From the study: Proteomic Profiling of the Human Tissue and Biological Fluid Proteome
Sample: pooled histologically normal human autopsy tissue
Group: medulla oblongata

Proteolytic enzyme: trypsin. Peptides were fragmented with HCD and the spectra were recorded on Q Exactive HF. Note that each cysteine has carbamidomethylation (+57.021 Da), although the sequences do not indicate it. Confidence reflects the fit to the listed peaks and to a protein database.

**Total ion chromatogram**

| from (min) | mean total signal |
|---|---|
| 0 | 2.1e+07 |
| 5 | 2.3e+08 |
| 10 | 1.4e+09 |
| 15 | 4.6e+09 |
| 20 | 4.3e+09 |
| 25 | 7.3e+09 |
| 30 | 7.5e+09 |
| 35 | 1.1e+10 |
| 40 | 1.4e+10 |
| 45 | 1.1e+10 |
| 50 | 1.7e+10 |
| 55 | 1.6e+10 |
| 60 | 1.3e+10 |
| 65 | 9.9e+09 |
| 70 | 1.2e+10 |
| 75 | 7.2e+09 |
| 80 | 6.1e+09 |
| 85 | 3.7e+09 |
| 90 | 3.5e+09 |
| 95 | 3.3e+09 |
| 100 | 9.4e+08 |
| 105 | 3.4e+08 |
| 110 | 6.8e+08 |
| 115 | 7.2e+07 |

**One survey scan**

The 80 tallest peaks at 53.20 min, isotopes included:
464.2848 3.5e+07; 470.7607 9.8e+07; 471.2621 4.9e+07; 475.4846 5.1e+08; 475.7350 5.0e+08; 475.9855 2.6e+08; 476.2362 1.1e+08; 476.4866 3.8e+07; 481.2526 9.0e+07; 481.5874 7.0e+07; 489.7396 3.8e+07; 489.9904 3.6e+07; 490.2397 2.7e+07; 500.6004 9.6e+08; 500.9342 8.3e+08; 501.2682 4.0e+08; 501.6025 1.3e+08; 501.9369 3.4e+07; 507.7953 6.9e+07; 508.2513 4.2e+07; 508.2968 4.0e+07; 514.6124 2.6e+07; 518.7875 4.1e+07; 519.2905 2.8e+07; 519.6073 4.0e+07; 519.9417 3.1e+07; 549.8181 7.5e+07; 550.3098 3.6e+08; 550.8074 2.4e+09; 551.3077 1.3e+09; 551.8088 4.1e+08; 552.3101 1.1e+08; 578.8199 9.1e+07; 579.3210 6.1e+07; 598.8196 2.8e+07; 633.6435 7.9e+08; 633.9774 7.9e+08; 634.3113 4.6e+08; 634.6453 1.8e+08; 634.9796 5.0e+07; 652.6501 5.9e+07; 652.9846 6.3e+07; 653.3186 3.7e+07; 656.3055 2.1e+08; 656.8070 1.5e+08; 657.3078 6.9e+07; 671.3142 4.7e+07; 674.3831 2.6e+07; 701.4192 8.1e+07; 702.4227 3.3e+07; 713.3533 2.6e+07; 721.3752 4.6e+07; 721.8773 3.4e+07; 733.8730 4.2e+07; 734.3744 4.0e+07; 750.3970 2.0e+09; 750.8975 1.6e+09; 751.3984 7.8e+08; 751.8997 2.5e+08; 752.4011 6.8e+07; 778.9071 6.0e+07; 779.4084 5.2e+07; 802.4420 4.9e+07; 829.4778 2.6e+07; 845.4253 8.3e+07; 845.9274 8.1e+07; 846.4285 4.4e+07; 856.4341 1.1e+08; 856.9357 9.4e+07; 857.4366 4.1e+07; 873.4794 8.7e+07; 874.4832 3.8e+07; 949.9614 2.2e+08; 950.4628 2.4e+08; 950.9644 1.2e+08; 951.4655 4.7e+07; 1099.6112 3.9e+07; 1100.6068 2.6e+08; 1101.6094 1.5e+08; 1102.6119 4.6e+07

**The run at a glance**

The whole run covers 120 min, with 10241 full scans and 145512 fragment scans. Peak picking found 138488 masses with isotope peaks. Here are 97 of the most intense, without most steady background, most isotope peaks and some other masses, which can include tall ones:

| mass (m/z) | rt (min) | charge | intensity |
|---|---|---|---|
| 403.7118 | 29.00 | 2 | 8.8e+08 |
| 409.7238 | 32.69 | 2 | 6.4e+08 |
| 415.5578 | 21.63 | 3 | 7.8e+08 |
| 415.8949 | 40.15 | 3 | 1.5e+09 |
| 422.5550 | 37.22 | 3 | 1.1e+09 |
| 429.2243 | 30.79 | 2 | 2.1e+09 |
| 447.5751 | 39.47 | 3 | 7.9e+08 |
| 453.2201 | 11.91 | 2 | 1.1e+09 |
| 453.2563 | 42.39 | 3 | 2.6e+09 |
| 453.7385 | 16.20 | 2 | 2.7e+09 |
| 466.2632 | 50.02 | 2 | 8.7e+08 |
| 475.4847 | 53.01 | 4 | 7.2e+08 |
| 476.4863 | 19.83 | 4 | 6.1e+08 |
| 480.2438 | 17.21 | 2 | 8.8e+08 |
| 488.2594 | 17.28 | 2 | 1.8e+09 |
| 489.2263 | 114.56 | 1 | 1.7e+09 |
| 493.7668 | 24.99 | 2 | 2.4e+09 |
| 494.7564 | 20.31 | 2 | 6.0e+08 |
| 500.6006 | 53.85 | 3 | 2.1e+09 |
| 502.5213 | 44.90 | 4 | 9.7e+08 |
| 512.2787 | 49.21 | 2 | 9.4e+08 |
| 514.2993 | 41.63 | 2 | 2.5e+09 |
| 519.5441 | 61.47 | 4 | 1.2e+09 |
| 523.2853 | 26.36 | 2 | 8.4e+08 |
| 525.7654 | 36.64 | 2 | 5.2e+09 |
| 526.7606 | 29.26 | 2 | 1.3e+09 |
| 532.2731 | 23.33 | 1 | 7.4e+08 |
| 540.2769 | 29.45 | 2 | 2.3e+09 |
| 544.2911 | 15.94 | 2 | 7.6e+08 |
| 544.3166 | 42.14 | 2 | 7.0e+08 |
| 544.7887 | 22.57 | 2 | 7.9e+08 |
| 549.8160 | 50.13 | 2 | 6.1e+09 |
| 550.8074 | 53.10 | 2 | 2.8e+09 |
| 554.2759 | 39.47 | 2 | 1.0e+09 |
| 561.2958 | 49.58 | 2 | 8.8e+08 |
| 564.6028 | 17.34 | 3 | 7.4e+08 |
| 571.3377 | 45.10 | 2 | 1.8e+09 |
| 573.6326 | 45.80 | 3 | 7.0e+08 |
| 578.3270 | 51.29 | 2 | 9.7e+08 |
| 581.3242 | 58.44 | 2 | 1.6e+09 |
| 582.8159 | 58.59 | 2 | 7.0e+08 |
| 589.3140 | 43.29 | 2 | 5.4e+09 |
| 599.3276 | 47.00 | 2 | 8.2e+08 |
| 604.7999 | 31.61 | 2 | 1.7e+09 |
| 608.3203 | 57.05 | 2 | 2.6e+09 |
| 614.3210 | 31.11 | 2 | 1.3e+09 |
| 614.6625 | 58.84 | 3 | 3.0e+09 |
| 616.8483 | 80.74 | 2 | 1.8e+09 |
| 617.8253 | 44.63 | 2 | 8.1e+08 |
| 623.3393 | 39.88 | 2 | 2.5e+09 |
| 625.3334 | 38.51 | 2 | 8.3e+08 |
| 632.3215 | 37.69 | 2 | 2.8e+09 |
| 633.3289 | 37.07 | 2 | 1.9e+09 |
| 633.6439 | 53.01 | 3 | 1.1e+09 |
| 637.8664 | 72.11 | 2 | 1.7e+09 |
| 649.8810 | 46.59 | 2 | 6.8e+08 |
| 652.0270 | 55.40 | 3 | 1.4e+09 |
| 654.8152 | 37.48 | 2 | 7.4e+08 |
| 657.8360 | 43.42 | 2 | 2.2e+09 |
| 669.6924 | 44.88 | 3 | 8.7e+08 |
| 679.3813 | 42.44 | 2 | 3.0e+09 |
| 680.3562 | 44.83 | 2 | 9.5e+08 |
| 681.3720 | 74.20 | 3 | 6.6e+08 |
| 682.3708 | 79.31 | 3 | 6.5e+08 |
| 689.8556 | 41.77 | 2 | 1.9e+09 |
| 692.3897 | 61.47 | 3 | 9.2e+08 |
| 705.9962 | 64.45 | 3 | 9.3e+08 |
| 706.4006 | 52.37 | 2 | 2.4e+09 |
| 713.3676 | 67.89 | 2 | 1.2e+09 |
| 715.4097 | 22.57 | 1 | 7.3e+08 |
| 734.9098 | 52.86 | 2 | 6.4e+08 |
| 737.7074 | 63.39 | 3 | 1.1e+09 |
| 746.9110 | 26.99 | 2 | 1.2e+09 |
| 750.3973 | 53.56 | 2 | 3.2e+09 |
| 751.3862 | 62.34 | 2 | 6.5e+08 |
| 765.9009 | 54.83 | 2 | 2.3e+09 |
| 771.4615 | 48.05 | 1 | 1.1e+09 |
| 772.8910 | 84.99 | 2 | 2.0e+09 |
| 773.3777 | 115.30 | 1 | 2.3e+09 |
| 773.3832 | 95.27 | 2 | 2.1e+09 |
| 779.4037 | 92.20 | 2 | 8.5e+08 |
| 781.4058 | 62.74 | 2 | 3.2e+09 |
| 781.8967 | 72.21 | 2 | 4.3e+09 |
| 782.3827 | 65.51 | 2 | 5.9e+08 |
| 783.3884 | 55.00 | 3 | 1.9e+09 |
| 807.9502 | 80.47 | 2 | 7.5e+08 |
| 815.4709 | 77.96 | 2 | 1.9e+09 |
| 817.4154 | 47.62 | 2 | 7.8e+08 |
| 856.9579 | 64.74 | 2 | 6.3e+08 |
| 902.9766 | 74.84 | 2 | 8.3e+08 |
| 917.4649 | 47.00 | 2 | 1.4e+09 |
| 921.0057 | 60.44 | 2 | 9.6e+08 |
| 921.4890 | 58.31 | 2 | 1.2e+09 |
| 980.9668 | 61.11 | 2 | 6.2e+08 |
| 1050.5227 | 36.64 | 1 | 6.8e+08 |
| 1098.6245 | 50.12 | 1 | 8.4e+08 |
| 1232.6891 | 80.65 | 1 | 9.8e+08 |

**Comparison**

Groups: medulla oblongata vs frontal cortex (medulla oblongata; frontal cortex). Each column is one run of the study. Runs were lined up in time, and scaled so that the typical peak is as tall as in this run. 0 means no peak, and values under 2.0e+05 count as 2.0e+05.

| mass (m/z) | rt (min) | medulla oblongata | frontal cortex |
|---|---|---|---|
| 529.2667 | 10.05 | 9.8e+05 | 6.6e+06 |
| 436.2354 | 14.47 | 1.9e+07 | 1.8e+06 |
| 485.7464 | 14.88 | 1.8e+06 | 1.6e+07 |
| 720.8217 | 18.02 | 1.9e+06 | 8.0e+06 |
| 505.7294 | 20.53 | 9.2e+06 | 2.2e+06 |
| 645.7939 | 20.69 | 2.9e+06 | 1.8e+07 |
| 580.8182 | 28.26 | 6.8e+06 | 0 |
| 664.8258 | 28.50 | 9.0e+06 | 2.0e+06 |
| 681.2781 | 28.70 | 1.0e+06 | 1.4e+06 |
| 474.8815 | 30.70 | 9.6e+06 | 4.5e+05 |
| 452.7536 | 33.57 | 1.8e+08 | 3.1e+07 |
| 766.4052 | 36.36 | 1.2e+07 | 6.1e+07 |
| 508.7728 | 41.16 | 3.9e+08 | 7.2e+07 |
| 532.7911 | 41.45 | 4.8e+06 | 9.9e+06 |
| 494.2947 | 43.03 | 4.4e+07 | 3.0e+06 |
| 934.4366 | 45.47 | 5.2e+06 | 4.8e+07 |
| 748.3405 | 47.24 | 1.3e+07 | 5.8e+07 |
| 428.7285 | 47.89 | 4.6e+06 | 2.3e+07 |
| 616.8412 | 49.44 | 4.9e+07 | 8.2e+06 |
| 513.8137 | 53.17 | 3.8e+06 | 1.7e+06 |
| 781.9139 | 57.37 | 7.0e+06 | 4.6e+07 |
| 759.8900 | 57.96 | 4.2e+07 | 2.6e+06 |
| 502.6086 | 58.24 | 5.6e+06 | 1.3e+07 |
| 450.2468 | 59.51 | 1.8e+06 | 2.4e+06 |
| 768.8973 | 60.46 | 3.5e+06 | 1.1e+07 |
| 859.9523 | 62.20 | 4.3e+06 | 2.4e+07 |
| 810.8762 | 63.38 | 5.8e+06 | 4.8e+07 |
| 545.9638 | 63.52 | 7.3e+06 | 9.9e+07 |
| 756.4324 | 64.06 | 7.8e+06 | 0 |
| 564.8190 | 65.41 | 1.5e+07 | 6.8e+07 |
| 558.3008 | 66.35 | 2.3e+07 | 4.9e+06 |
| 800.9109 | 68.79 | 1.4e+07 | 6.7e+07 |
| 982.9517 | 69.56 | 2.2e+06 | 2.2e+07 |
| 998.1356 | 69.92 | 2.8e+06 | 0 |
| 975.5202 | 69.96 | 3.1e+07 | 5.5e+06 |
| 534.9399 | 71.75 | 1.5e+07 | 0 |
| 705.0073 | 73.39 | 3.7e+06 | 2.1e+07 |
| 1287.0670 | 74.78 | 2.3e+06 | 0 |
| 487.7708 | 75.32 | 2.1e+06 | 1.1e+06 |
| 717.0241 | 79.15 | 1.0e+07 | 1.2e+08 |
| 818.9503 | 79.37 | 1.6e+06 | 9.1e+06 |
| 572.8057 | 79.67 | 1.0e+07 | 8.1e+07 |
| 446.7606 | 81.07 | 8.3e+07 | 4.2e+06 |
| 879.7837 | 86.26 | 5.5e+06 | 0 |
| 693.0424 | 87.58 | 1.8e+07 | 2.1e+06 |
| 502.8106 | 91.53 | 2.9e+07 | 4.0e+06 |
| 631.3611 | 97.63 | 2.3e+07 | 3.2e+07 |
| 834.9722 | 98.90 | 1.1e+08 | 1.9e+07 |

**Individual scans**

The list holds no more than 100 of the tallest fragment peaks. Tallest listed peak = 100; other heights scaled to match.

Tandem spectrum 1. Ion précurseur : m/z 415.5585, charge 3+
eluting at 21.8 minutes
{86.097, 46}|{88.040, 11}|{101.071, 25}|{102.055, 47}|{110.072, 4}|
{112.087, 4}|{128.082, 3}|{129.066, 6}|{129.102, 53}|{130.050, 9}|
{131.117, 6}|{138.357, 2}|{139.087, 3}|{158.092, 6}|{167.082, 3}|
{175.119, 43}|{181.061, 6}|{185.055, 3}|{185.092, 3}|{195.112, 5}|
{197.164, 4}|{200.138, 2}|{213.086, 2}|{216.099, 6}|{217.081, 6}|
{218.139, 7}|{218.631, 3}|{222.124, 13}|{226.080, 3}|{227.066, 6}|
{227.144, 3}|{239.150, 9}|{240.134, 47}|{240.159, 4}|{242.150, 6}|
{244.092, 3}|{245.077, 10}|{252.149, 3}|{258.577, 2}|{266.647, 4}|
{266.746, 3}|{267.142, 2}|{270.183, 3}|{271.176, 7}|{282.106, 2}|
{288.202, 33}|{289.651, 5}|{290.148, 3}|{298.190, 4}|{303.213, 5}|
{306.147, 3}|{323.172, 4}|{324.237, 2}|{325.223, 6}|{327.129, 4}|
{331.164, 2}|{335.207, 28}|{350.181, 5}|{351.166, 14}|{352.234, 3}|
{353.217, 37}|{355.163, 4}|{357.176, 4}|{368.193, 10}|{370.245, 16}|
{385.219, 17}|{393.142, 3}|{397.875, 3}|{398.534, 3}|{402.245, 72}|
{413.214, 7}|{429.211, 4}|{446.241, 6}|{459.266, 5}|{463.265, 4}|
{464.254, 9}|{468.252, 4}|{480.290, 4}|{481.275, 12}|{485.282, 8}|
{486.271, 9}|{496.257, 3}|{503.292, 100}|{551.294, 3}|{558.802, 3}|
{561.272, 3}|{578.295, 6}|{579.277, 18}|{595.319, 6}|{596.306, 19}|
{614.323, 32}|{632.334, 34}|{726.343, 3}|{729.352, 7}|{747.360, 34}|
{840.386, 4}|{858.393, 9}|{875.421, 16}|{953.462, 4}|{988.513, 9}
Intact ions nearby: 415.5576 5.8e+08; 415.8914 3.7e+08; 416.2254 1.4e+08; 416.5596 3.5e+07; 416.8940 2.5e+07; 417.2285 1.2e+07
First choice: QKLQDETNLR (prob. 0.99)
From: Glial fibrillary acidic protein (GFAP, P14136)
Peaks accounted for:
| m/z | ion |
|---|---|
| 503.292 | y4+ |
| 402.245 | y3+ |
| 102.055 | imm(E) |
| 240.134 | b2-NH3+ |
| 86.097 | imm(L/I) |
| 175.119 | y1+ |
| 353.217 | b3-NH3+ |
| 632.334 | y5+ |
| 747.360 | y6+ |
| 288.202 | y2+ |
| 614.323 | y5-H2O+ |
| 101.071 | a1+ |
| 596.306 | b5-NH3+ |
| 385.219 | y3-NH3+ |
| 370.245 | b3+ |
| 875.421 | y7+ |
| 481.275 | b4-NH3+ |
| 88.040 | imm(D) |
| 245.077 | int. DE |
| 486.271 | y4-NH3+ |
| 858.393 | y7-NH3+ |
| 239.150 | b2-H2O+ |
| 485.282 | y4-H2O+ |
| 729.352 | y6-H2O+ |
| 271.176 | y2-NH3+ |
| 595.319 | b5-H2O+ |
| 227.066 | int. DE-H2O |
| 217.081 | int. DE-CO |
| 158.092 | y1-NH3+ |
| 242.150 | int. LQ |
| 216.099 | int. TN |
| 112.087 | imm(R-NH3) |
| 480.290 | b4-H2O+ |
| 429.211 | y7-H2O++ |
| 357.176 | int. LQD |
| 252.149 | y4++ |
| 558.802 | y9++ |
| 352.234 | b3-H2O+ |
| 244.092 | int. QD |

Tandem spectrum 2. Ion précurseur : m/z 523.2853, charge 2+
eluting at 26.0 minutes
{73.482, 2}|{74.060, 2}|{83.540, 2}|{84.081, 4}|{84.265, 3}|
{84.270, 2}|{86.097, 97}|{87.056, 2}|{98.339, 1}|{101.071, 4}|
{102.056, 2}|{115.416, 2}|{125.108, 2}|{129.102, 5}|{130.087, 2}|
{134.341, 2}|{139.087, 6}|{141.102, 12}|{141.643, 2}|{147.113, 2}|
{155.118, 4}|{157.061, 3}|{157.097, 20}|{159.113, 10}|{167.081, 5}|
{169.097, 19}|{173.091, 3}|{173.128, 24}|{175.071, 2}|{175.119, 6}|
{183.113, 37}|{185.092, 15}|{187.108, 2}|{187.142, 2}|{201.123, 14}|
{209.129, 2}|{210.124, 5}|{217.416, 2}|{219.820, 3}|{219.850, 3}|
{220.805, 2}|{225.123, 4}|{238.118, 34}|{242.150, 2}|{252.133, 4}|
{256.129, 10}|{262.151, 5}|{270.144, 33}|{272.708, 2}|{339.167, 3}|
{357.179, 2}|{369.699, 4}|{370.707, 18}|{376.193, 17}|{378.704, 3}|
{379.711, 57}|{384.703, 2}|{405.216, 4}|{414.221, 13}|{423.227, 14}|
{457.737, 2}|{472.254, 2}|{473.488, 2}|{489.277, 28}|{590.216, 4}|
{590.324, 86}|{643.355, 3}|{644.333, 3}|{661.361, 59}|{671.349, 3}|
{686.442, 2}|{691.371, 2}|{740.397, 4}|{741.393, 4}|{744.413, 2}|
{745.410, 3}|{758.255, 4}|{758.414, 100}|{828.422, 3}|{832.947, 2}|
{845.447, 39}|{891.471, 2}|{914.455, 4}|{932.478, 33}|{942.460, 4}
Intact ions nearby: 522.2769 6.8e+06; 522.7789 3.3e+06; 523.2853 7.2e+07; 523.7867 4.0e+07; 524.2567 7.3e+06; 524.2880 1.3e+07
First choice: LSSPATLNSR (prob. 0.99)
From: Trypsin (P00761, Sus scrofa), a common contaminant
Peaks accounted for:
| m/z | ion |
|---|---|
| 758.414 | y7+ |
| 86.097 | imm(L/I) |
| 590.324 | y5+ |
| 661.361 | y6+ |
| 379.711 | y7++ |
| 845.447 | y8+ |
| 183.113 | b2-H2O+ |
| 238.118 | int. SPA-H2O |
| 270.144 | b3-H2O+ |
| 932.478 | y9+ |
| 489.277 | y4+ |
| 173.128 | a2+ |
| 157.097 | int. SP-CO |
| 169.097 | int. PA |
| 370.707 | y7-H2O++ |
| 376.193 | y3+ |
| 185.092 | int. SP |
| 201.123 | b2+ |
| 423.227 | y8++ |
| 414.221 | y8-H2O++ |
| 141.102 | int. PA-CO |
| 256.129 | int. SPA |
| 175.119 | y1+ |
| 167.081 | int. SP-H2O |
| 262.151 | y2+ |
| 741.393 | y7-NH3+ |
| 740.397 | y7-H2O+ |
| 643.355 | y6-H2O+ |
| 644.333 | y6-NH3+ |
| 157.061 | int. SS-H2O |
| 173.091 | int. AT |
| 828.422 | y8-NH3+ |
| 357.179 | int. SPAT |
| 74.060 | imm(T) |
| 87.056 | imm(N) |
| 457.737 | y9-H2O++ |
| 175.071 | int. SS |
| 472.254 | y4-NH3+ |

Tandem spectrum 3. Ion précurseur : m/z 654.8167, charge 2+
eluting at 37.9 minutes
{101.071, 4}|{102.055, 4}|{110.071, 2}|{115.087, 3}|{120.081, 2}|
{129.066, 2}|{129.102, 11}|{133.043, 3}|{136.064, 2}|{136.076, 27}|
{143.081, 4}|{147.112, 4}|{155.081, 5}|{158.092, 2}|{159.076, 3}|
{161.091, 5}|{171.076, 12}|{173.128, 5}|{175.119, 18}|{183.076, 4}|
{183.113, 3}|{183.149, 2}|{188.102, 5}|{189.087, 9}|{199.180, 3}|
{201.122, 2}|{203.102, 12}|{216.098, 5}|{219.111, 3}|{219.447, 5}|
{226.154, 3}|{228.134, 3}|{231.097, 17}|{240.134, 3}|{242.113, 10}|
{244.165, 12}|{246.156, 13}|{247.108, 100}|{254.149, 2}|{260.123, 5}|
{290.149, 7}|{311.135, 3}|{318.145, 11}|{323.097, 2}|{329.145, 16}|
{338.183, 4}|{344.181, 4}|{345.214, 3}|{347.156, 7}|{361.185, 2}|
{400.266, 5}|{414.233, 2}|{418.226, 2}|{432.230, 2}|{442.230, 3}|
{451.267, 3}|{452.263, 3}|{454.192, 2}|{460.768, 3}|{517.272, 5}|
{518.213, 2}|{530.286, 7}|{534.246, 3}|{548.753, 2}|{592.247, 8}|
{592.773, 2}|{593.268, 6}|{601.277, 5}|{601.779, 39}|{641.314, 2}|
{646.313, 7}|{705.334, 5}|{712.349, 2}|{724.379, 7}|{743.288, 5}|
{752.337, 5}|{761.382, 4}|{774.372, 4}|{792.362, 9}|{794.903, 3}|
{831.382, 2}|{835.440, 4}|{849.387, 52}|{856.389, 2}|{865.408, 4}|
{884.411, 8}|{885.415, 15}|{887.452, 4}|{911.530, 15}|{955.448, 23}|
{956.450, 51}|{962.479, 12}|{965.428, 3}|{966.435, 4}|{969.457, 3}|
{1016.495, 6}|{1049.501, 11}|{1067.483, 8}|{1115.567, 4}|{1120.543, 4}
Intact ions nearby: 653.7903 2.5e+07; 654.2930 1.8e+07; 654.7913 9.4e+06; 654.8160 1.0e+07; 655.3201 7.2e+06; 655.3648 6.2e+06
First choice: TSASIGSLCADAR (prob. 0.99)
From: Myelin proteolipid protein (PLP1, P60201)
Peaks accounted for:
| m/z | ion |
|---|---|
| 849.387 | y8+ |
| 175.119 | y1+ |
| 329.145 | b4-H2O+ |
| 246.156 | y2+ |
| 171.076 | b2-H2O+ |
| 962.479 | y9+ |
| 1049.501 | y10+ |
| 242.113 | b3-H2O+ |
| 792.362 | y7+ |
| 189.087 | b2+ |
| 592.247 | y5+ |
| 347.156 | b4+ |
| 260.123 | b3+ |
| 705.334 | y6+ |
| 161.091 | a2+ |
| 1120.543 | y11+ |
| 442.230 | b5-H2O+ |
| 133.043 | imm(C(cam)) |
| 831.382 | y8-H2O+ |
| 158.092 | y1-NH3+ |
| 361.185 | y3+ |

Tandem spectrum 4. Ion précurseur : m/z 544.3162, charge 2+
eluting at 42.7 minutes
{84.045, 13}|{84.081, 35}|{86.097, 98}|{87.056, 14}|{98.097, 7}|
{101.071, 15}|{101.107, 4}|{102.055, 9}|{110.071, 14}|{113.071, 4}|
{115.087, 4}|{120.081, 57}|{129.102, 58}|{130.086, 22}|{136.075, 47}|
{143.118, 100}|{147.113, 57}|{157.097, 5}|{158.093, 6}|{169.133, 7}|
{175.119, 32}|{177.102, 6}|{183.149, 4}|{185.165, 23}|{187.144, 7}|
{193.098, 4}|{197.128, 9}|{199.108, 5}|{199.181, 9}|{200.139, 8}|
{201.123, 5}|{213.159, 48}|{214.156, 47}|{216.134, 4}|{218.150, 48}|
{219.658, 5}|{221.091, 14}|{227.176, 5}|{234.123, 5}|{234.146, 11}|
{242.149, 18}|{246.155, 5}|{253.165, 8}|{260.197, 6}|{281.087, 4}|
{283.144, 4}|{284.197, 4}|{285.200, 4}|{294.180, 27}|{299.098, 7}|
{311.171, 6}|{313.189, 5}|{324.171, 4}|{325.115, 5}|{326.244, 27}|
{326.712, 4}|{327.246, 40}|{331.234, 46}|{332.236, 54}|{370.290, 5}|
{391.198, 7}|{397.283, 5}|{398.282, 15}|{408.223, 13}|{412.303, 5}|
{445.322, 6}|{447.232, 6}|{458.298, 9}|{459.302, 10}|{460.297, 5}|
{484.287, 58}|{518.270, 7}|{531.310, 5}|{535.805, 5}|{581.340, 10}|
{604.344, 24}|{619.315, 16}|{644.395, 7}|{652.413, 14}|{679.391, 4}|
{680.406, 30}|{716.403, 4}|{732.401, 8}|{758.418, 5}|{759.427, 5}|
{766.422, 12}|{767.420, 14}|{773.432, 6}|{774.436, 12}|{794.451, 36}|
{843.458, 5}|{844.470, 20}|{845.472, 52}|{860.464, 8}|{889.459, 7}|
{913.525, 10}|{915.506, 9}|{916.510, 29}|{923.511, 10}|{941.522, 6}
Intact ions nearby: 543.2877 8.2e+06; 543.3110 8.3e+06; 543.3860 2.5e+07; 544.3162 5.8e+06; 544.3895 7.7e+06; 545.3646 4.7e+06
First choice: LRVDPVNFK (prob. 0.98)
From: Hemoglobin subunit alpha (HBA1, P69905) (or a close relative)
Peaks accounted for:
| m/z | ion |
|---|---|
| 86.097 | imm(L/I) |
| 129.102 | y1-H2O+ |
| 484.287 | b4+ |
| 120.081 | imm(F) |
| 147.113 | y1+ |
| 794.451 | b7+ |
| 84.081 | imm(K-NH3) |
| 680.406 | b6+ |
| 294.180 | y2+ |
| 604.344 | y5+ |
| 130.086 | y1-NH3+ |
| 652.413 | a6+ |
| 87.056 | imm(N) |
| 408.223 | y3+ |
| 581.340 | b5+ |
| 913.525 | a8+ |
| 923.511 | b8-H2O+ |
| 253.165 | b2-NH3+ |
| 391.198 | y3-NH3+ |
| 311.171 | int. PVN |
| 941.522 | b8+ |
| 535.805 | parent-NH3++ |
| 101.107 | imm(K) |

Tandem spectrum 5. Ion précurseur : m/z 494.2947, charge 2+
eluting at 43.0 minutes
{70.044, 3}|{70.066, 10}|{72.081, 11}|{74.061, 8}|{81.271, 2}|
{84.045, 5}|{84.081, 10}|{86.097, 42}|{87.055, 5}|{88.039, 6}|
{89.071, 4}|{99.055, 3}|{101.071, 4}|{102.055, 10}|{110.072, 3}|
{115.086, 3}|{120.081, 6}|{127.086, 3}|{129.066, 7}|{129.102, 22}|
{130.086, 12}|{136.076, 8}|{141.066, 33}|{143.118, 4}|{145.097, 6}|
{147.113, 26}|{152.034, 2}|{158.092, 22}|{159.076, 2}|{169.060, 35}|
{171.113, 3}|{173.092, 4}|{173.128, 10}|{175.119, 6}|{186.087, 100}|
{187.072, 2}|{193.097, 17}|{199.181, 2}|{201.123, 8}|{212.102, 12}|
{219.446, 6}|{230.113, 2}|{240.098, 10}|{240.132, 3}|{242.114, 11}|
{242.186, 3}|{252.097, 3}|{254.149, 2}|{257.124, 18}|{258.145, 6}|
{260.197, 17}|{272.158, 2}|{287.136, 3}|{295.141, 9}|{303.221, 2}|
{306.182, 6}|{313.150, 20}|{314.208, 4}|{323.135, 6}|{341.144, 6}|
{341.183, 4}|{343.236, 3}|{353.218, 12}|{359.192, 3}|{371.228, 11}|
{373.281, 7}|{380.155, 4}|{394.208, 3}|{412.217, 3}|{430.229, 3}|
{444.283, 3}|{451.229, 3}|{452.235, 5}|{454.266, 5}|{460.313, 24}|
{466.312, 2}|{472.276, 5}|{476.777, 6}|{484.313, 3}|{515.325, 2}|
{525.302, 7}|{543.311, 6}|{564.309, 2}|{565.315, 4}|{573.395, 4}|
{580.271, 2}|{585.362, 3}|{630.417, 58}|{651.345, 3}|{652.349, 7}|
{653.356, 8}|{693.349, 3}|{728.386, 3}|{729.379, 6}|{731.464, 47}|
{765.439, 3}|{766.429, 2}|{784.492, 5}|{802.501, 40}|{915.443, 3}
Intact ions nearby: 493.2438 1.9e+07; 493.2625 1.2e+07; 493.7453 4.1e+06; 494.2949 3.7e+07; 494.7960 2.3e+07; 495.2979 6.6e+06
First choice: ANATGISLIK (prob. 0.99)
From: Glycerol-3-phosphate dehydrogenase [NAD(+)], cytoplasmic (GPD1, P21695)
Peaks accounted for:
| m/z | ion |
|---|---|
| 186.087 | b2+ |
| 630.417 | y6+ |
| 731.464 | y7+ |
| 86.097 | imm(L/I) |
| 802.501 | y8+ |
| 169.060 | b2-NH3+ |
| 141.066 | int. TG-H2O |
| 147.113 | y1+ |
| 460.313 | y4+ |
| 158.092 | a2+ |
| 129.102 | y1-H2O+ |
| 257.124 | b3+ |
| 260.197 | y2+ |
| 212.102 | int. ATG-H2O |
| 130.086 | y1-NH3+ |
| 371.228 | int. GISL |
| 173.128 | int. IS-CO |
| 84.081 | imm(K-NH3) |
| 240.098 | b3-NH3+ |
| 201.123 | int. IS |
| 74.061 | imm(T) |
| 373.281 | y3+ |
| 341.144 | b4-NH3+ |
| 258.145 | int. GIS |
| 145.097 | int. AT-CO |
| 87.055 | imm(N) |
| 784.492 | y8-H2O+ |
| 143.118 | int. GI-CO |
| 573.395 | y5+ |
| 173.092 | int. AT |
| 314.208 | int. ISL |
| 728.386 | b8+ |
| 359.192 | int. TGIS |
| 242.186 | y2-H2O+ |
| 171.113 | int. GI |
| 240.132 | int. GIS-H2O |
| 287.136 | int. NAT |
| 230.113 | int. ATG |
| 254.149 | int. TGI-H2O |
| 159.076 | int. TG |
| 272.158 | int. TGI |

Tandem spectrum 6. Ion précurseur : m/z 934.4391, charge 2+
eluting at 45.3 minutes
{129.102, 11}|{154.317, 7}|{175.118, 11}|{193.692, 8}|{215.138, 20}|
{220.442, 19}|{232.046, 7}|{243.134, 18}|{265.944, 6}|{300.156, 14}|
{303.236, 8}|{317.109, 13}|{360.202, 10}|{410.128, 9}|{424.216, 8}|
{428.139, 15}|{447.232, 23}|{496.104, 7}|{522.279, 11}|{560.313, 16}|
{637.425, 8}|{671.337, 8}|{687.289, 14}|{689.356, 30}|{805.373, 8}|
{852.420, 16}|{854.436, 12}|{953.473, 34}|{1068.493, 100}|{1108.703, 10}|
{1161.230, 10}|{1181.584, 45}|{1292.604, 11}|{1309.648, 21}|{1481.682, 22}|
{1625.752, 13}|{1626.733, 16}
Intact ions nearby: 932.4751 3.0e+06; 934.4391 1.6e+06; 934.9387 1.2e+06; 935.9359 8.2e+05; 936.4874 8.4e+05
First choice: IEGSGDQIDTYELSGGAR (prob. 0.99)
From: Dynamin-1 (DNM1, Q05193)
Peaks accounted for:
| m/z | ion |
|---|---|
| 1068.493 | y10+ |
| 1181.584 | y11+ |
| 953.473 | y9+ |
| 689.356 | y7+ |
| 447.232 | y5+ |
| 1481.682 | y14+ |
| 1309.648 | y12+ |
| 215.138 | a2+ |
| 243.134 | b2+ |
| 560.313 | y6+ |
| 852.420 | y8+ |
| 300.156 | b3+ |
| 687.289 | b7+ |
| 317.109 | int. GSGD |
| 1625.752 | y16+ |
| 175.118 | y1+ |
| 1292.604 | y12-NH3+ |
| 360.202 | y4+ |
| 671.337 | y7-H2O+ |

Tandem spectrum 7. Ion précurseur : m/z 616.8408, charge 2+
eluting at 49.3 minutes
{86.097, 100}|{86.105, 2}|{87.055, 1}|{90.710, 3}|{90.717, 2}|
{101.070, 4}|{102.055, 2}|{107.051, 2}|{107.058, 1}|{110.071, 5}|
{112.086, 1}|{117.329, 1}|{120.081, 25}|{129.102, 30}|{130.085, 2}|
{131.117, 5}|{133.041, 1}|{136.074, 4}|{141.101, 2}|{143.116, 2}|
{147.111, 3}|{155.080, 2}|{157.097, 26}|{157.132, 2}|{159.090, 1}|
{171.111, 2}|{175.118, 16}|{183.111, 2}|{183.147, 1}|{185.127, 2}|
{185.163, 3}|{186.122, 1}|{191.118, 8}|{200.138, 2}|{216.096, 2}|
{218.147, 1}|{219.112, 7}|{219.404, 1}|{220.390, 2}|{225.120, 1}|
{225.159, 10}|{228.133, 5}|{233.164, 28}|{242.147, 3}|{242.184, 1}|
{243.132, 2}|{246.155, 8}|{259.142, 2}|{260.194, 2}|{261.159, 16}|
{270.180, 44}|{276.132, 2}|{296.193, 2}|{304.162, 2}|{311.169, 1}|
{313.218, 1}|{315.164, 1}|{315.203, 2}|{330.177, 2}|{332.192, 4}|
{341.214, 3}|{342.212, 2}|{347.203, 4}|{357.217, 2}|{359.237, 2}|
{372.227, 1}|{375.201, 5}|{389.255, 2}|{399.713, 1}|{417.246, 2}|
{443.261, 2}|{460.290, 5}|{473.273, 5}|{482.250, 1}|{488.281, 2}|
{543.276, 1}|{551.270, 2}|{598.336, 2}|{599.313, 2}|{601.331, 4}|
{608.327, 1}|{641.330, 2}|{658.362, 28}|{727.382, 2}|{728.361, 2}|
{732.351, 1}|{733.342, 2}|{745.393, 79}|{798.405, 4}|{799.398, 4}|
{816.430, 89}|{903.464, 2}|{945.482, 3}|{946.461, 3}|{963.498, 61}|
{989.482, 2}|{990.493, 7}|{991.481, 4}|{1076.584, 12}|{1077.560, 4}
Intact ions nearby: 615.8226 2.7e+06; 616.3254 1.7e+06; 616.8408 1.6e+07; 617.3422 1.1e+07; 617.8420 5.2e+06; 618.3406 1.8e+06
First choice: GVLFASGQNLAR (prob. 0.99)
From: Cytosol aminopeptidase (LAP3, P28838)
Peaks accounted for:
| m/z | ion |
|---|---|
| 86.097 | imm(L/I) |
| 816.430 | y8+ |
| 745.393 | y7+ |
| 963.498 | y9+ |
| 270.180 | b3+ |
| 129.102 | a2+ |
| 658.362 | y6+ |
| 233.164 | int. LF-CO |
| 157.097 | b2+ |
| 120.081 | imm(F) |
| 175.118 | y1+ |
| 261.159 | int. LF |
| 1076.584 | y10+ |
| 191.118 | int. FA-CO |
| 246.155 | y2+ |
| 219.112 | int. FA |
| 228.133 | int. NL |
| 460.290 | a5+ |
| 101.070 | imm(Q) |
| 799.398 | y8-NH3+ |
| 945.482 | y9-H2O+ |
| 359.237 | y3+ |
| 200.138 | int. NL-CO |
| 185.127 | int. LA |
| 157.132 | int. LA-CO |
| 488.281 | b5+ |
| 342.212 | y3-NH3+ |
| 389.255 | a4+ |
| 727.382 | y7-H2O+ |
| 728.361 | y7-NH3+ |
| 216.096 | int. ASG |
| 641.330 | y6-NH3+ |
| 417.246 | b4+ |
| 87.055 | imm(N) |
| 608.327 | parent-NH3++ |
| 242.184 | a3+ |
| 112.086 | imm(R-NH3) |
| 482.250 | y9++ |
| 399.713 | y8-H2O++ |

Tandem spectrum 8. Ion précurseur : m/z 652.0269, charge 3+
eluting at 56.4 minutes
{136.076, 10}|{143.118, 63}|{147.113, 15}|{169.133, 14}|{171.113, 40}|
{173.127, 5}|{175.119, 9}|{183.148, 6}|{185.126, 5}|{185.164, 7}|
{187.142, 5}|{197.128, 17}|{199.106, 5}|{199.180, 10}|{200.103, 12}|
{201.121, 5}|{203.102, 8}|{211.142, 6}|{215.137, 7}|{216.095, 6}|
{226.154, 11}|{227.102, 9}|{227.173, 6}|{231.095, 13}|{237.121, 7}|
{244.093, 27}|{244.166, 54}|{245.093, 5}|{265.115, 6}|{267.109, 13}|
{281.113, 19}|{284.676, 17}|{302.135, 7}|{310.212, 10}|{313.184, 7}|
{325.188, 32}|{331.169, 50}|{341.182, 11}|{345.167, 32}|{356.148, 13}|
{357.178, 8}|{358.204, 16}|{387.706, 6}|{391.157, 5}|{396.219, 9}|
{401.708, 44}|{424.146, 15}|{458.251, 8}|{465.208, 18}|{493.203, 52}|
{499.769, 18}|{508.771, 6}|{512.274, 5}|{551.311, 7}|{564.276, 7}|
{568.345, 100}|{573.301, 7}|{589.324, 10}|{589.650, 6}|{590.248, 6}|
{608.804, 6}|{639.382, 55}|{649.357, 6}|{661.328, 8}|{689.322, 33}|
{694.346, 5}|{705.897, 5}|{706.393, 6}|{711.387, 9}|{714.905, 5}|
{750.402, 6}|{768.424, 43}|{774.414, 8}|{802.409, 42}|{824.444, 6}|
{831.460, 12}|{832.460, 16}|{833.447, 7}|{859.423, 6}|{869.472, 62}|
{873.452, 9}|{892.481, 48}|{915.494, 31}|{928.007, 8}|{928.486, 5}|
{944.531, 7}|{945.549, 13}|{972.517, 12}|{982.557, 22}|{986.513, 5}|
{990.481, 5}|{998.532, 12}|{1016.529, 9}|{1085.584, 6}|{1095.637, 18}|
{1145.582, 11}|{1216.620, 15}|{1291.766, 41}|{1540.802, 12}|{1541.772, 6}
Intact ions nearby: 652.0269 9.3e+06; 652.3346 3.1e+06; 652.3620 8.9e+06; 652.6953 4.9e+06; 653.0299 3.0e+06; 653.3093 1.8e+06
First choice: VAPEEHPVLLTEAPLNPK (prob. 0.98)
From: Actin, cytoplasmic 2 (ACTG1, P63261) (or a close relative)
Peaks accounted for:
| m/z | ion |
|---|---|
| 568.345 | y5+ |
| 143.118 | a2+ |
| 869.472 | y8+ |
| 639.382 | y6+ |
| 244.166 | y2+ |
| 493.203 | int. PEEH |
| 892.481 | y16++ |
| 768.424 | y7+ |
| 1291.766 | y12+ |
| 171.113 | b2+ |
| 689.322 | int. PEEHPV |
| 325.188 | int. PLN |
| 982.557 | y9+ |
| 1095.637 | y10+ |
| 284.676 | y5++ |
| 197.128 | int. PV |
| 358.204 | y3+ |
| 147.113 | y1+ |
| 169.133 | int. PV-CO |
| 231.095 | int. TE |
| 356.148 | int. PEE |
| 267.109 | int. EH |
| 972.517 | b9+ |
| 341.182 | y3-NH3+ |
| 226.154 | y2-H2O+ |
| 199.180 | int. LL-CO |
| 310.212 | int. PVL |
| 227.102 | int. PE |
| 203.102 | int. TE-CO |
| 928.007 | y17++ |
| 302.135 | int. TEA |
| 215.137 | int. LT |
| 227.173 | int. LL |
| 859.423 | b8+ |
| 706.393 | y13-NH3++ |
| 714.905 | y13++ |
| 187.142 | int. LT-CO |
| 199.106 | int. PE-CO |

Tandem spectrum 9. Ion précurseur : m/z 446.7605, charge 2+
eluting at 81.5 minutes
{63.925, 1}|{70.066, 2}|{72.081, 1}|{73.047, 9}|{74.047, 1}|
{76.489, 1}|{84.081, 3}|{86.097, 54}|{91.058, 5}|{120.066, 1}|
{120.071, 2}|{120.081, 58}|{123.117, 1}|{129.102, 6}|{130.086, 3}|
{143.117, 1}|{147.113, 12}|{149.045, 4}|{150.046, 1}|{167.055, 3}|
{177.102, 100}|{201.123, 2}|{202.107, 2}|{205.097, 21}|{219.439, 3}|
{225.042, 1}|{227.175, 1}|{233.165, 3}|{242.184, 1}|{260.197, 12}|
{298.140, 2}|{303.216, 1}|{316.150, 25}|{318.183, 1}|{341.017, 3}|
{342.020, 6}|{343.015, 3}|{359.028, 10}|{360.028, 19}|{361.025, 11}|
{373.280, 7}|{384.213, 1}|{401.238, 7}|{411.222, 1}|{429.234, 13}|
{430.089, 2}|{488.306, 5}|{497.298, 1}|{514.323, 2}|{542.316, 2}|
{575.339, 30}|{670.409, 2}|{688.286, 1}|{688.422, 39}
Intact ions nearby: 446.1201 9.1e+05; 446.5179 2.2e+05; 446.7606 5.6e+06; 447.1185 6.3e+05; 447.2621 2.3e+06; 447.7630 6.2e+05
First choice: GFLSDLLK (prob. 0.99)
From: Calretinin (CALB2, P22676)
Peaks accounted for:
| m/z | ion |
|---|---|
| 177.102 | a2+ |
| 120.081 | imm(F) |
| 86.097 | imm(L/I) |
| 688.422 | y6+ |
| 575.339 | y5+ |
| 316.150 | int. LSD |
| 205.097 | b2+ |
| 429.234 | int. LSDL |
| 147.113 | y1+ |
| 260.197 | y2+ |
| 373.280 | y3+ |
| 129.102 | y1-H2O+ |
| 488.306 | y4+ |
| 84.081 | imm(K-NH3) |
| 130.086 | y1-NH3+ |
| 298.140 | int. LSD-H2O |
| 201.123 | int. LS |
| 670.409 | y6-H2O+ |
| 242.184 | y2-H2O+ |
| 318.183 | b3+ |
| 227.175 | int. LL |

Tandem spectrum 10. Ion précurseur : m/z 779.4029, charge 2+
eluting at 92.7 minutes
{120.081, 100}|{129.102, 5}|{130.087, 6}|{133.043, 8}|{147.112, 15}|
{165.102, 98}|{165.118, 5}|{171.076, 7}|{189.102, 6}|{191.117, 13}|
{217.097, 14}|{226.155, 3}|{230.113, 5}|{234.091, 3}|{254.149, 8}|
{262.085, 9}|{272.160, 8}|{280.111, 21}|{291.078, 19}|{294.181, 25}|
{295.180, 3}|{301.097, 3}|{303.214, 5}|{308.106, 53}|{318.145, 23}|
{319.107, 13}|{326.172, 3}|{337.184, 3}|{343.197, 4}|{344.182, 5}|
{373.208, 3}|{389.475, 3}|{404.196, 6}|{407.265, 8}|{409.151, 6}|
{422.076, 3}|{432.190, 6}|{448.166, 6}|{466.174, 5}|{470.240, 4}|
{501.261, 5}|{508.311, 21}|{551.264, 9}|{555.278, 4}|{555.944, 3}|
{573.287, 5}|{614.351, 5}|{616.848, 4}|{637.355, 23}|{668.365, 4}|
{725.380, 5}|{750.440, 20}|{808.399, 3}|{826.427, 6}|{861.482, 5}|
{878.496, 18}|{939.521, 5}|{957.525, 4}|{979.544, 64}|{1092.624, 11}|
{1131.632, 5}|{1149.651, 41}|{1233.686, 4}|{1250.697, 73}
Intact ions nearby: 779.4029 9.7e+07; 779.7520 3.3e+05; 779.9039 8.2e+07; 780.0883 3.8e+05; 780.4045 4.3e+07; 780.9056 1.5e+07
First choice: FCTGLTQIETLFK (prob. 0.99)
From: Creatine kinase B-type (CKB, P12277)
Peaks accounted for:
| m/z | ion |
|---|---|
| 120.081 | imm(F) |
| 1250.697 | y11+ |
| 979.544 | y8+ |
| 308.106 | b2+ |
| 1149.651 | y10+ |
| 294.181 | y2+ |
| 637.355 | y5+ |
| 280.111 | a2+ |
| 508.311 | y4+ |
| 750.440 | y6+ |
| 878.496 | y7+ |
| 147.112 | y1+ |
| 319.107 | int. CTG |
| 1092.624 | y9+ |
| 262.085 | int. CT |
| 272.160 | int. TGL |
| 407.265 | y3+ |
| 254.149 | int. TGL-H2O |
| 133.043 | imm(C(cam)) |
| 448.166 | b4-H2O+ |
| 432.190 | int. CTGL |
| 409.151 | b3+ |
| 130.087 | y1-NH3+ |
| 1131.632 | y10-H2O+ |
| 230.113 | int. TQ |
| 129.102 | y1-H2O+ |
| 466.174 | b4+ |
| 344.182 | int. IET |
| 343.197 | int. LTQ |
| 616.848 | y11-H2O++ |
| 234.091 | int. CT-CO |
| 326.172 | int. IET-H2O |
| 373.208 | int. TGLT |
| 301.097 | int. CTG-H2O |

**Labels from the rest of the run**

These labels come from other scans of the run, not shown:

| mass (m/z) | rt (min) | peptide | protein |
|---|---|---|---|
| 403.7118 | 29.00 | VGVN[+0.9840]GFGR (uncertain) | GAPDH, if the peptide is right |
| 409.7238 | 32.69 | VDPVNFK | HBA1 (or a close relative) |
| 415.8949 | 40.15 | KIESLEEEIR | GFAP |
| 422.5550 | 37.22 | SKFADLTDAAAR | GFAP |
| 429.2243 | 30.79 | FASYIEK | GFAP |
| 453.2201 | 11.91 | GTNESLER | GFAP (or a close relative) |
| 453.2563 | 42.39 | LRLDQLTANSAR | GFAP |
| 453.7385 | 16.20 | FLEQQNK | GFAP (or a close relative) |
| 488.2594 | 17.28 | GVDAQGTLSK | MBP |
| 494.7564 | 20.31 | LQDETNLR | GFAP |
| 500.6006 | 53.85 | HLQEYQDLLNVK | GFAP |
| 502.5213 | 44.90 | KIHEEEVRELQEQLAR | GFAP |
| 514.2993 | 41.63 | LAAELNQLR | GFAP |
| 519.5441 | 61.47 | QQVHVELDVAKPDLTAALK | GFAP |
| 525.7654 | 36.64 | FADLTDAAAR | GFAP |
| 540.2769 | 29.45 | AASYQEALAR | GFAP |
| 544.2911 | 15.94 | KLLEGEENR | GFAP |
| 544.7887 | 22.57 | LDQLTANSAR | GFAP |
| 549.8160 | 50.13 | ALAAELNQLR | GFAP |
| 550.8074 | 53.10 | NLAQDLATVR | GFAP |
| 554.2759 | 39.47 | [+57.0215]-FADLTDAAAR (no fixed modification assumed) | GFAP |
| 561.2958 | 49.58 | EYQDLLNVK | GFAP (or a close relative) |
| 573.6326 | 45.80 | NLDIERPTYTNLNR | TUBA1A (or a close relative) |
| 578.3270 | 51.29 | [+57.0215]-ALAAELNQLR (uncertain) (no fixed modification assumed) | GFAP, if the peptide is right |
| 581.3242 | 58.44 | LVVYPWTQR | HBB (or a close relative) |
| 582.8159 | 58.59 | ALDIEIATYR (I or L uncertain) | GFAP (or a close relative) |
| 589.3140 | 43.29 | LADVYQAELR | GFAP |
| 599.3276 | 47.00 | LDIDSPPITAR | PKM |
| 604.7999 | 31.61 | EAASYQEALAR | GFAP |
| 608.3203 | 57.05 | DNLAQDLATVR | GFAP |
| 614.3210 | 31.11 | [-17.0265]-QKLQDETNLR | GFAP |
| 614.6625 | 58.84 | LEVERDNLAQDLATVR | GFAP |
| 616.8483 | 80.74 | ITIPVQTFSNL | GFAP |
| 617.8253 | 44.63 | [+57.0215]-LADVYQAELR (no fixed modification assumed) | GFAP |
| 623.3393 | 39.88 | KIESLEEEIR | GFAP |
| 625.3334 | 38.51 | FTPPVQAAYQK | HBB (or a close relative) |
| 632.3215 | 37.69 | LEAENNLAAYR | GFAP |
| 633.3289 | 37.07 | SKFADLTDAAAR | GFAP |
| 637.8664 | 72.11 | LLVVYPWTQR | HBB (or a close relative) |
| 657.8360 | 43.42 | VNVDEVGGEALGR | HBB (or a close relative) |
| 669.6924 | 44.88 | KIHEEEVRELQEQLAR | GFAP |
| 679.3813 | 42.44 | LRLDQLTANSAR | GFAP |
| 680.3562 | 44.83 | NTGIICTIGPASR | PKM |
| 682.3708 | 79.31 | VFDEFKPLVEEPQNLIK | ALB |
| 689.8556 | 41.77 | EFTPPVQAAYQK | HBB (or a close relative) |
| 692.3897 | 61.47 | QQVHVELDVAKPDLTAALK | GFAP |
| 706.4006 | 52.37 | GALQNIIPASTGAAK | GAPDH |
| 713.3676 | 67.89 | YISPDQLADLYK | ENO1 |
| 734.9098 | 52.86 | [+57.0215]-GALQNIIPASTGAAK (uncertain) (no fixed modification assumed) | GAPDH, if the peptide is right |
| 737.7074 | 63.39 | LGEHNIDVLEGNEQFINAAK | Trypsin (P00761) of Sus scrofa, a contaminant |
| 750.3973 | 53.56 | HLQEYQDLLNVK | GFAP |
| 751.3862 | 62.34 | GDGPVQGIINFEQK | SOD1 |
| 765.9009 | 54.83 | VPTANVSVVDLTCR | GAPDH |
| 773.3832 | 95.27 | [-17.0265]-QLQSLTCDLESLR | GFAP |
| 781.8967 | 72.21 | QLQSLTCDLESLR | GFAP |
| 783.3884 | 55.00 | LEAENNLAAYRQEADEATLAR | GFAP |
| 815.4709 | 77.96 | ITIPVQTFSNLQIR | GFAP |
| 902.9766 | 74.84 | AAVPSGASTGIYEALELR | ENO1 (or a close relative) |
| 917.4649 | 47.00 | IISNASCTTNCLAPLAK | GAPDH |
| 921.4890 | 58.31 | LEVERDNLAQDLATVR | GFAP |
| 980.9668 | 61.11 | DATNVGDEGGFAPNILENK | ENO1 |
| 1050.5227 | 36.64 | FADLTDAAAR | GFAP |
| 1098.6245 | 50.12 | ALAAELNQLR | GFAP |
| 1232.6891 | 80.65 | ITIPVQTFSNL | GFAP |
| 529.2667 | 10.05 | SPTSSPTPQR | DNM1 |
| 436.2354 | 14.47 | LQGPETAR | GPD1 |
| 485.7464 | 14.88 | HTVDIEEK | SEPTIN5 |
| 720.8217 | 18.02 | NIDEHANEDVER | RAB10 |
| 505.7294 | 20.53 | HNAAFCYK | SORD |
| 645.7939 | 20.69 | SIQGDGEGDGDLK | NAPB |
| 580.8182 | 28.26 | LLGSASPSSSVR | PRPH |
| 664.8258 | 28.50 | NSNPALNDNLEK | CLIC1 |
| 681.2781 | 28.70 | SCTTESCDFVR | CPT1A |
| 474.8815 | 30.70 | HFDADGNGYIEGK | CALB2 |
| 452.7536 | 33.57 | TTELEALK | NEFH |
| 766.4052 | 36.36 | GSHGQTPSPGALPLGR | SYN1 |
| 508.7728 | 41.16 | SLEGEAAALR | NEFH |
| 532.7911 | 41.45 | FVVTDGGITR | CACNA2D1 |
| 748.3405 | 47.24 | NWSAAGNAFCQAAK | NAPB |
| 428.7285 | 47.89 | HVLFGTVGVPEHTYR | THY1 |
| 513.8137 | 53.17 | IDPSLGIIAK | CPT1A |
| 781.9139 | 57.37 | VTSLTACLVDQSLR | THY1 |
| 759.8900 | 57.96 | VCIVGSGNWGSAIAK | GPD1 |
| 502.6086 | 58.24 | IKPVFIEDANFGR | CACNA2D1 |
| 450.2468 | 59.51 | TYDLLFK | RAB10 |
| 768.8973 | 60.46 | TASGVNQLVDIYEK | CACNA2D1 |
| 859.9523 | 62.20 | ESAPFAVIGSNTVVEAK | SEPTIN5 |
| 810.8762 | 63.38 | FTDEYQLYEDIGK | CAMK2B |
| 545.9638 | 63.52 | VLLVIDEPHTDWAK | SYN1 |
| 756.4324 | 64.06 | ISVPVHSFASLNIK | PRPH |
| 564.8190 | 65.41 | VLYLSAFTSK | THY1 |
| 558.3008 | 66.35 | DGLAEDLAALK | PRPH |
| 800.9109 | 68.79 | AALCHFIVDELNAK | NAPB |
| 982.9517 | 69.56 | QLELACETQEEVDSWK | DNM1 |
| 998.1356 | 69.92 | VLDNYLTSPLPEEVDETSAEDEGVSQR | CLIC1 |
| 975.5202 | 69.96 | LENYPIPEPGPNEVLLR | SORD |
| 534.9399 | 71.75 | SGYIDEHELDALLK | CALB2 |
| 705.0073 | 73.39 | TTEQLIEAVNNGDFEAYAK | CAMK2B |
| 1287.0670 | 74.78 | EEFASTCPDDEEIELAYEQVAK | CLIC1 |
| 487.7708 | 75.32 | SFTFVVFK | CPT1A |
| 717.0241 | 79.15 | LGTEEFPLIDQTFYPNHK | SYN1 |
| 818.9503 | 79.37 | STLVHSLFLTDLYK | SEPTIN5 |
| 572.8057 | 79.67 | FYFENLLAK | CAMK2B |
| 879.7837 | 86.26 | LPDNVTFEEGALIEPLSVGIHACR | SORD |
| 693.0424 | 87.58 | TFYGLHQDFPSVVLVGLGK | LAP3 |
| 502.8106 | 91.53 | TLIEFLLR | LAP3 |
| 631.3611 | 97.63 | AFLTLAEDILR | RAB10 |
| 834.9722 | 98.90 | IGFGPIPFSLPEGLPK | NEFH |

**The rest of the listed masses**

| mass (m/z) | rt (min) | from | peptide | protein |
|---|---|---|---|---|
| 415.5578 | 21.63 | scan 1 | QKLQDETNLR | GFAP |
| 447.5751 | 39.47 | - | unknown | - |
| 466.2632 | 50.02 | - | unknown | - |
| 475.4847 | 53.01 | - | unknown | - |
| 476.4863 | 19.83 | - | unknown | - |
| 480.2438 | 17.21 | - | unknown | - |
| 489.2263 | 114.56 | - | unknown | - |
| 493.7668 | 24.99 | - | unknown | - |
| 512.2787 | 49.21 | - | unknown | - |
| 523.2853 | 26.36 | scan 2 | LSSPATLNSR | Trypsin (P00761) of Sus scrofa, a contaminant |
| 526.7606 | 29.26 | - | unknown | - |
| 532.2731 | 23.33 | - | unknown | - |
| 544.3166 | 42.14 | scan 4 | LRVDPVNFK | HBA1 (or a close relative) |
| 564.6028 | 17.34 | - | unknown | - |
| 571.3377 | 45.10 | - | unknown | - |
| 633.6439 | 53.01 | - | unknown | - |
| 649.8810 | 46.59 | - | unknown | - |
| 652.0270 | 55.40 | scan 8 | VAPEEHPVLLTEAPLNPK | ACTG1 (or a close relative) |
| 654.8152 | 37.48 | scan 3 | TSASIGSLCADAR | PLP1 |
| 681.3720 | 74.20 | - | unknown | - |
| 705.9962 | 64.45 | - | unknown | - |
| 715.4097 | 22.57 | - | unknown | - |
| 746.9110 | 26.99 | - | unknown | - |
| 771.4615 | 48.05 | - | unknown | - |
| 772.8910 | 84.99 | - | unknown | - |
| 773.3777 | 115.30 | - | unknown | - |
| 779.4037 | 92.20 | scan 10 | FCTGLTQIETLFK | CKB |
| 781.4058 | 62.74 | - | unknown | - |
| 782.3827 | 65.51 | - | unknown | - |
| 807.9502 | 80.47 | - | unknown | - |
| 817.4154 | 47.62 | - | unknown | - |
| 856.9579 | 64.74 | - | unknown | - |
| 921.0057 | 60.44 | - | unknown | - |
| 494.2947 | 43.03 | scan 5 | ANATGISLIK | GPD1 |
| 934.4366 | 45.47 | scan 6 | IEGSGDQIDTYELSGGAR | DNM1 |
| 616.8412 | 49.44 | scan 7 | GVLFASGQNLAR | LAP3 |
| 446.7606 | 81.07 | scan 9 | GFLSDLLK | CALB2 |

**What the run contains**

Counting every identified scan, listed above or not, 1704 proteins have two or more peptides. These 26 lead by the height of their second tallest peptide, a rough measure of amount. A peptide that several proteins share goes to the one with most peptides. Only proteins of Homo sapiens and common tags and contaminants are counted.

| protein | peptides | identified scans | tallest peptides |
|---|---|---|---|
| Glial fibrillary acidic protein (GFAP, P14136) | 145 | 687 | 6.1e+09 5.4e+09 5.2e+09 |
| Glyceraldehyde-3-phosphate dehydrogenase (GAPDH, P04406) | 39 | 126 | 2.4e+09 2.3e+09 1.4e+09 |
| Hemoglobin subunit beta (HBB, P68871) | 55 | 224 | 2.2e+09 1.9e+09 1.7e+09 |
| Myelin basic protein (MBP, P02686) | 32 | 90 | 1.8e+09 1.5e+09 1.2e+09 |
| Actin, cytoplasmic 2 (ACTG1, P63261) | 53 | 120 | 1.6e+09 1.4e+09 8.3e+08 |
| Trypsin (P00761, Sus scrofa), a common contaminant | 9 | 46 | 1.1e+09 8.4e+08 7.4e+08 |
| Alpha-enolase (ENO1, P06733) | 48 | 141 | 1.2e+09 8.3e+08 6.2e+08 |
| Pyruvate kinase PKM (PKM, P14618) | 51 | 138 | 9.5e+08 8.2e+08 6.5e+08 |
| Tubulin alpha-1A chain (TUBA1A, Q71U36) (or a close relative) | 57 | 171 | 1.6e+09 7.0e+08 5.6e+08 |
| Hemoglobin subunit alpha (HBA1, P69905) | 36 | 102 | 1.2e+09 7.0e+08 7.0e+08 |
| Albumin (ALB, P02768) | 80 | 179 | 6.5e+08 6.2e+08 4.1e+08 |
| Neurofilament light polypeptide (NEFL, P07196) | 52 | 97 | 5.7e+08 5.6e+08 4.7e+08 |
| Peroxiredoxin-1 (PRDX1, Q06830) | 22 | 62 | 1.0e+09 5.2e+08 5.0e+08 |
| Myelin proteolipid protein (PLP1, P60201) | 17 | 26 | 7.4e+08 5.2e+08 3.6e+08 |
| Dihydropyrimidinase-related protein 2 (DPYSL2, Q16555) | 36 | 107 | 6.4e+08 5.1e+08 4.4e+08 |
| Creatine kinase B-type (CKB, P12277) | 32 | 105 | 8.5e+08 4.9e+08 3.2e+08 |
| Malate dehydrogenase, cytoplasmic (MDH1, P40925) | 18 | 39 | 5.6e+08 4.4e+08 2.0e+08 |
| 14-3-3 protein zeta/delta (YWHAZ, P63104) | 16 | 37 | 6.3e+08 4.4e+08 2.2e+08 |
| Peptidyl-prolyl cis-trans isomerase A (PPIA, P62937) | 18 | 27 | 4.6e+08 4.2e+08 2.4e+08 |
| Fructose-bisphosphate aldolase C (ALDOC, P09972) | 38 | 105 | 5.1e+08 4.1e+08 1.7e+08 |
| Neurofilament medium polypeptide (NEFM, P07197) | 89 | 218 | 5.7e+08 3.8e+08 3.1e+08 |
| Fructose-bisphosphate aldolase A (ALDOA, P04075) | 32 | 60 | 5.2e+08 3.7e+08 3.1e+08 |
| L-lactate dehydrogenase B chain (LDHB, P07195) | 18 | 35 | 3.8e+08 3.7e+08 2.6e+08 |
| Tubulin beta-2A chain (TUBB2A, Q13885) | 55 | 155 | 5.5e+08 3.5e+08 2.3e+08 |
| Heat shock cognate 71 kDa protein (HSPA8, P11142) | 32 | 81 | 3.9e+08 3.2e+08 2.1e+08 |
| Phosphoglycerate kinase 1 (PGK1, P00558) | 31 | 71 | 4.2e+08 3.1e+08 1.7e+08 |

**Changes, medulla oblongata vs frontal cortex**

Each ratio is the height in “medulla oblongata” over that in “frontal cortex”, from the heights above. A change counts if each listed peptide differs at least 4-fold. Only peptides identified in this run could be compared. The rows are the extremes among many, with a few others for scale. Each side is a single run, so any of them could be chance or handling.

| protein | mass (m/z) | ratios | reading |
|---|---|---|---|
| Peripherin (PRPH, P41219) | 558.3008, 756.4324, 580.8182 | 4.7, over 39, over 34 | up in medulla oblongata |
| Calretinin (CALB2, P22676) | 446.7606, 534.9399, 474.8815 | 20, over 75, 21 | up in medulla oblongata |
| Glycerol-3-phosphate dehydrogenase [NAD(+)], cytoplasmic (GPD1, P21695) | 494.2947, 759.8900, 436.2354 | 15, 16, 11 | up in medulla oblongata |
| Chloride intracellular channel protein 1 (CLIC1, O00299) | 664.8258, 998.1356, 1287.0670 | 4.5, over 14, over 12 | up in medulla oblongata |
| Cytosol aminopeptidase (LAP3, P28838) | 616.8412, 502.8106, 693.0424 | 6, 7.2, 8.6 | up in medulla oblongata |
| Neurofilament heavy polypeptide (NEFH, P12036) | 508.7728, 452.7536, 834.9722 | 5.4, 5.8, 5.8 | up in medulla oblongata |
| Sorbitol dehydrogenase (SORD, Q00796) | 975.5202, 505.7294, 879.7837 | 5.6, 4.2, over 28 | up in medulla oblongata |
| Carnitine O-palmitoyltransferase 1, liver isoform (CPT1A, P50416) | 513.8137, 487.7708, 681.2781 | 2.2, 1.9, 0.71 | no clear difference |
| Ras-related protein Rab-10 (RAB10, P61026) | 631.3611, 720.8217, 450.2468 | 0.72, 0.24, 0.75 | no clear difference |
| Voltage-dependent calcium channel subunit alpha-2/delta-1 (CACNA2D1, P54289) | 502.6086, 532.7911, 768.8973 | 0.43, 0.48, 0.32 | no clear difference |
| Beta-soluble NSF attachment protein (NAPB, Q9H115) | 800.9109, 748.3405, 645.7939 | 0.21, 0.22, 0.16 | down in medulla oblongata |
| Thy-1 membrane glycoprotein (THY1, P04216) | 564.8190, 781.9139, 428.7285 | 0.22, 0.15, 0.2 | down in medulla oblongata |
| Septin-5 (SEPTIN5, Q99719) | 859.9523, 485.7464, 818.9503 | 0.18, 0.11, 0.18 | down in medulla oblongata |
| Calcium/calmodulin-dependent protein kinase type II subunit beta (CAMK2B, Q13554) | 572.8057, 810.8762, 705.0073 | 0.12, 0.12, 0.18 | down in medulla oblongata |
| Dynamin-1 (DNM1, Q05193) | 934.4366, 982.9517, 529.2667 | 0.11, 0.1, 0.15 | down in medulla oblongata |
| Synapsin-1 (SYN1, P17600) | 766.4052, 717.0241, 545.9638 | 0.2, 0.083, 0.074 | down in medulla oblongata |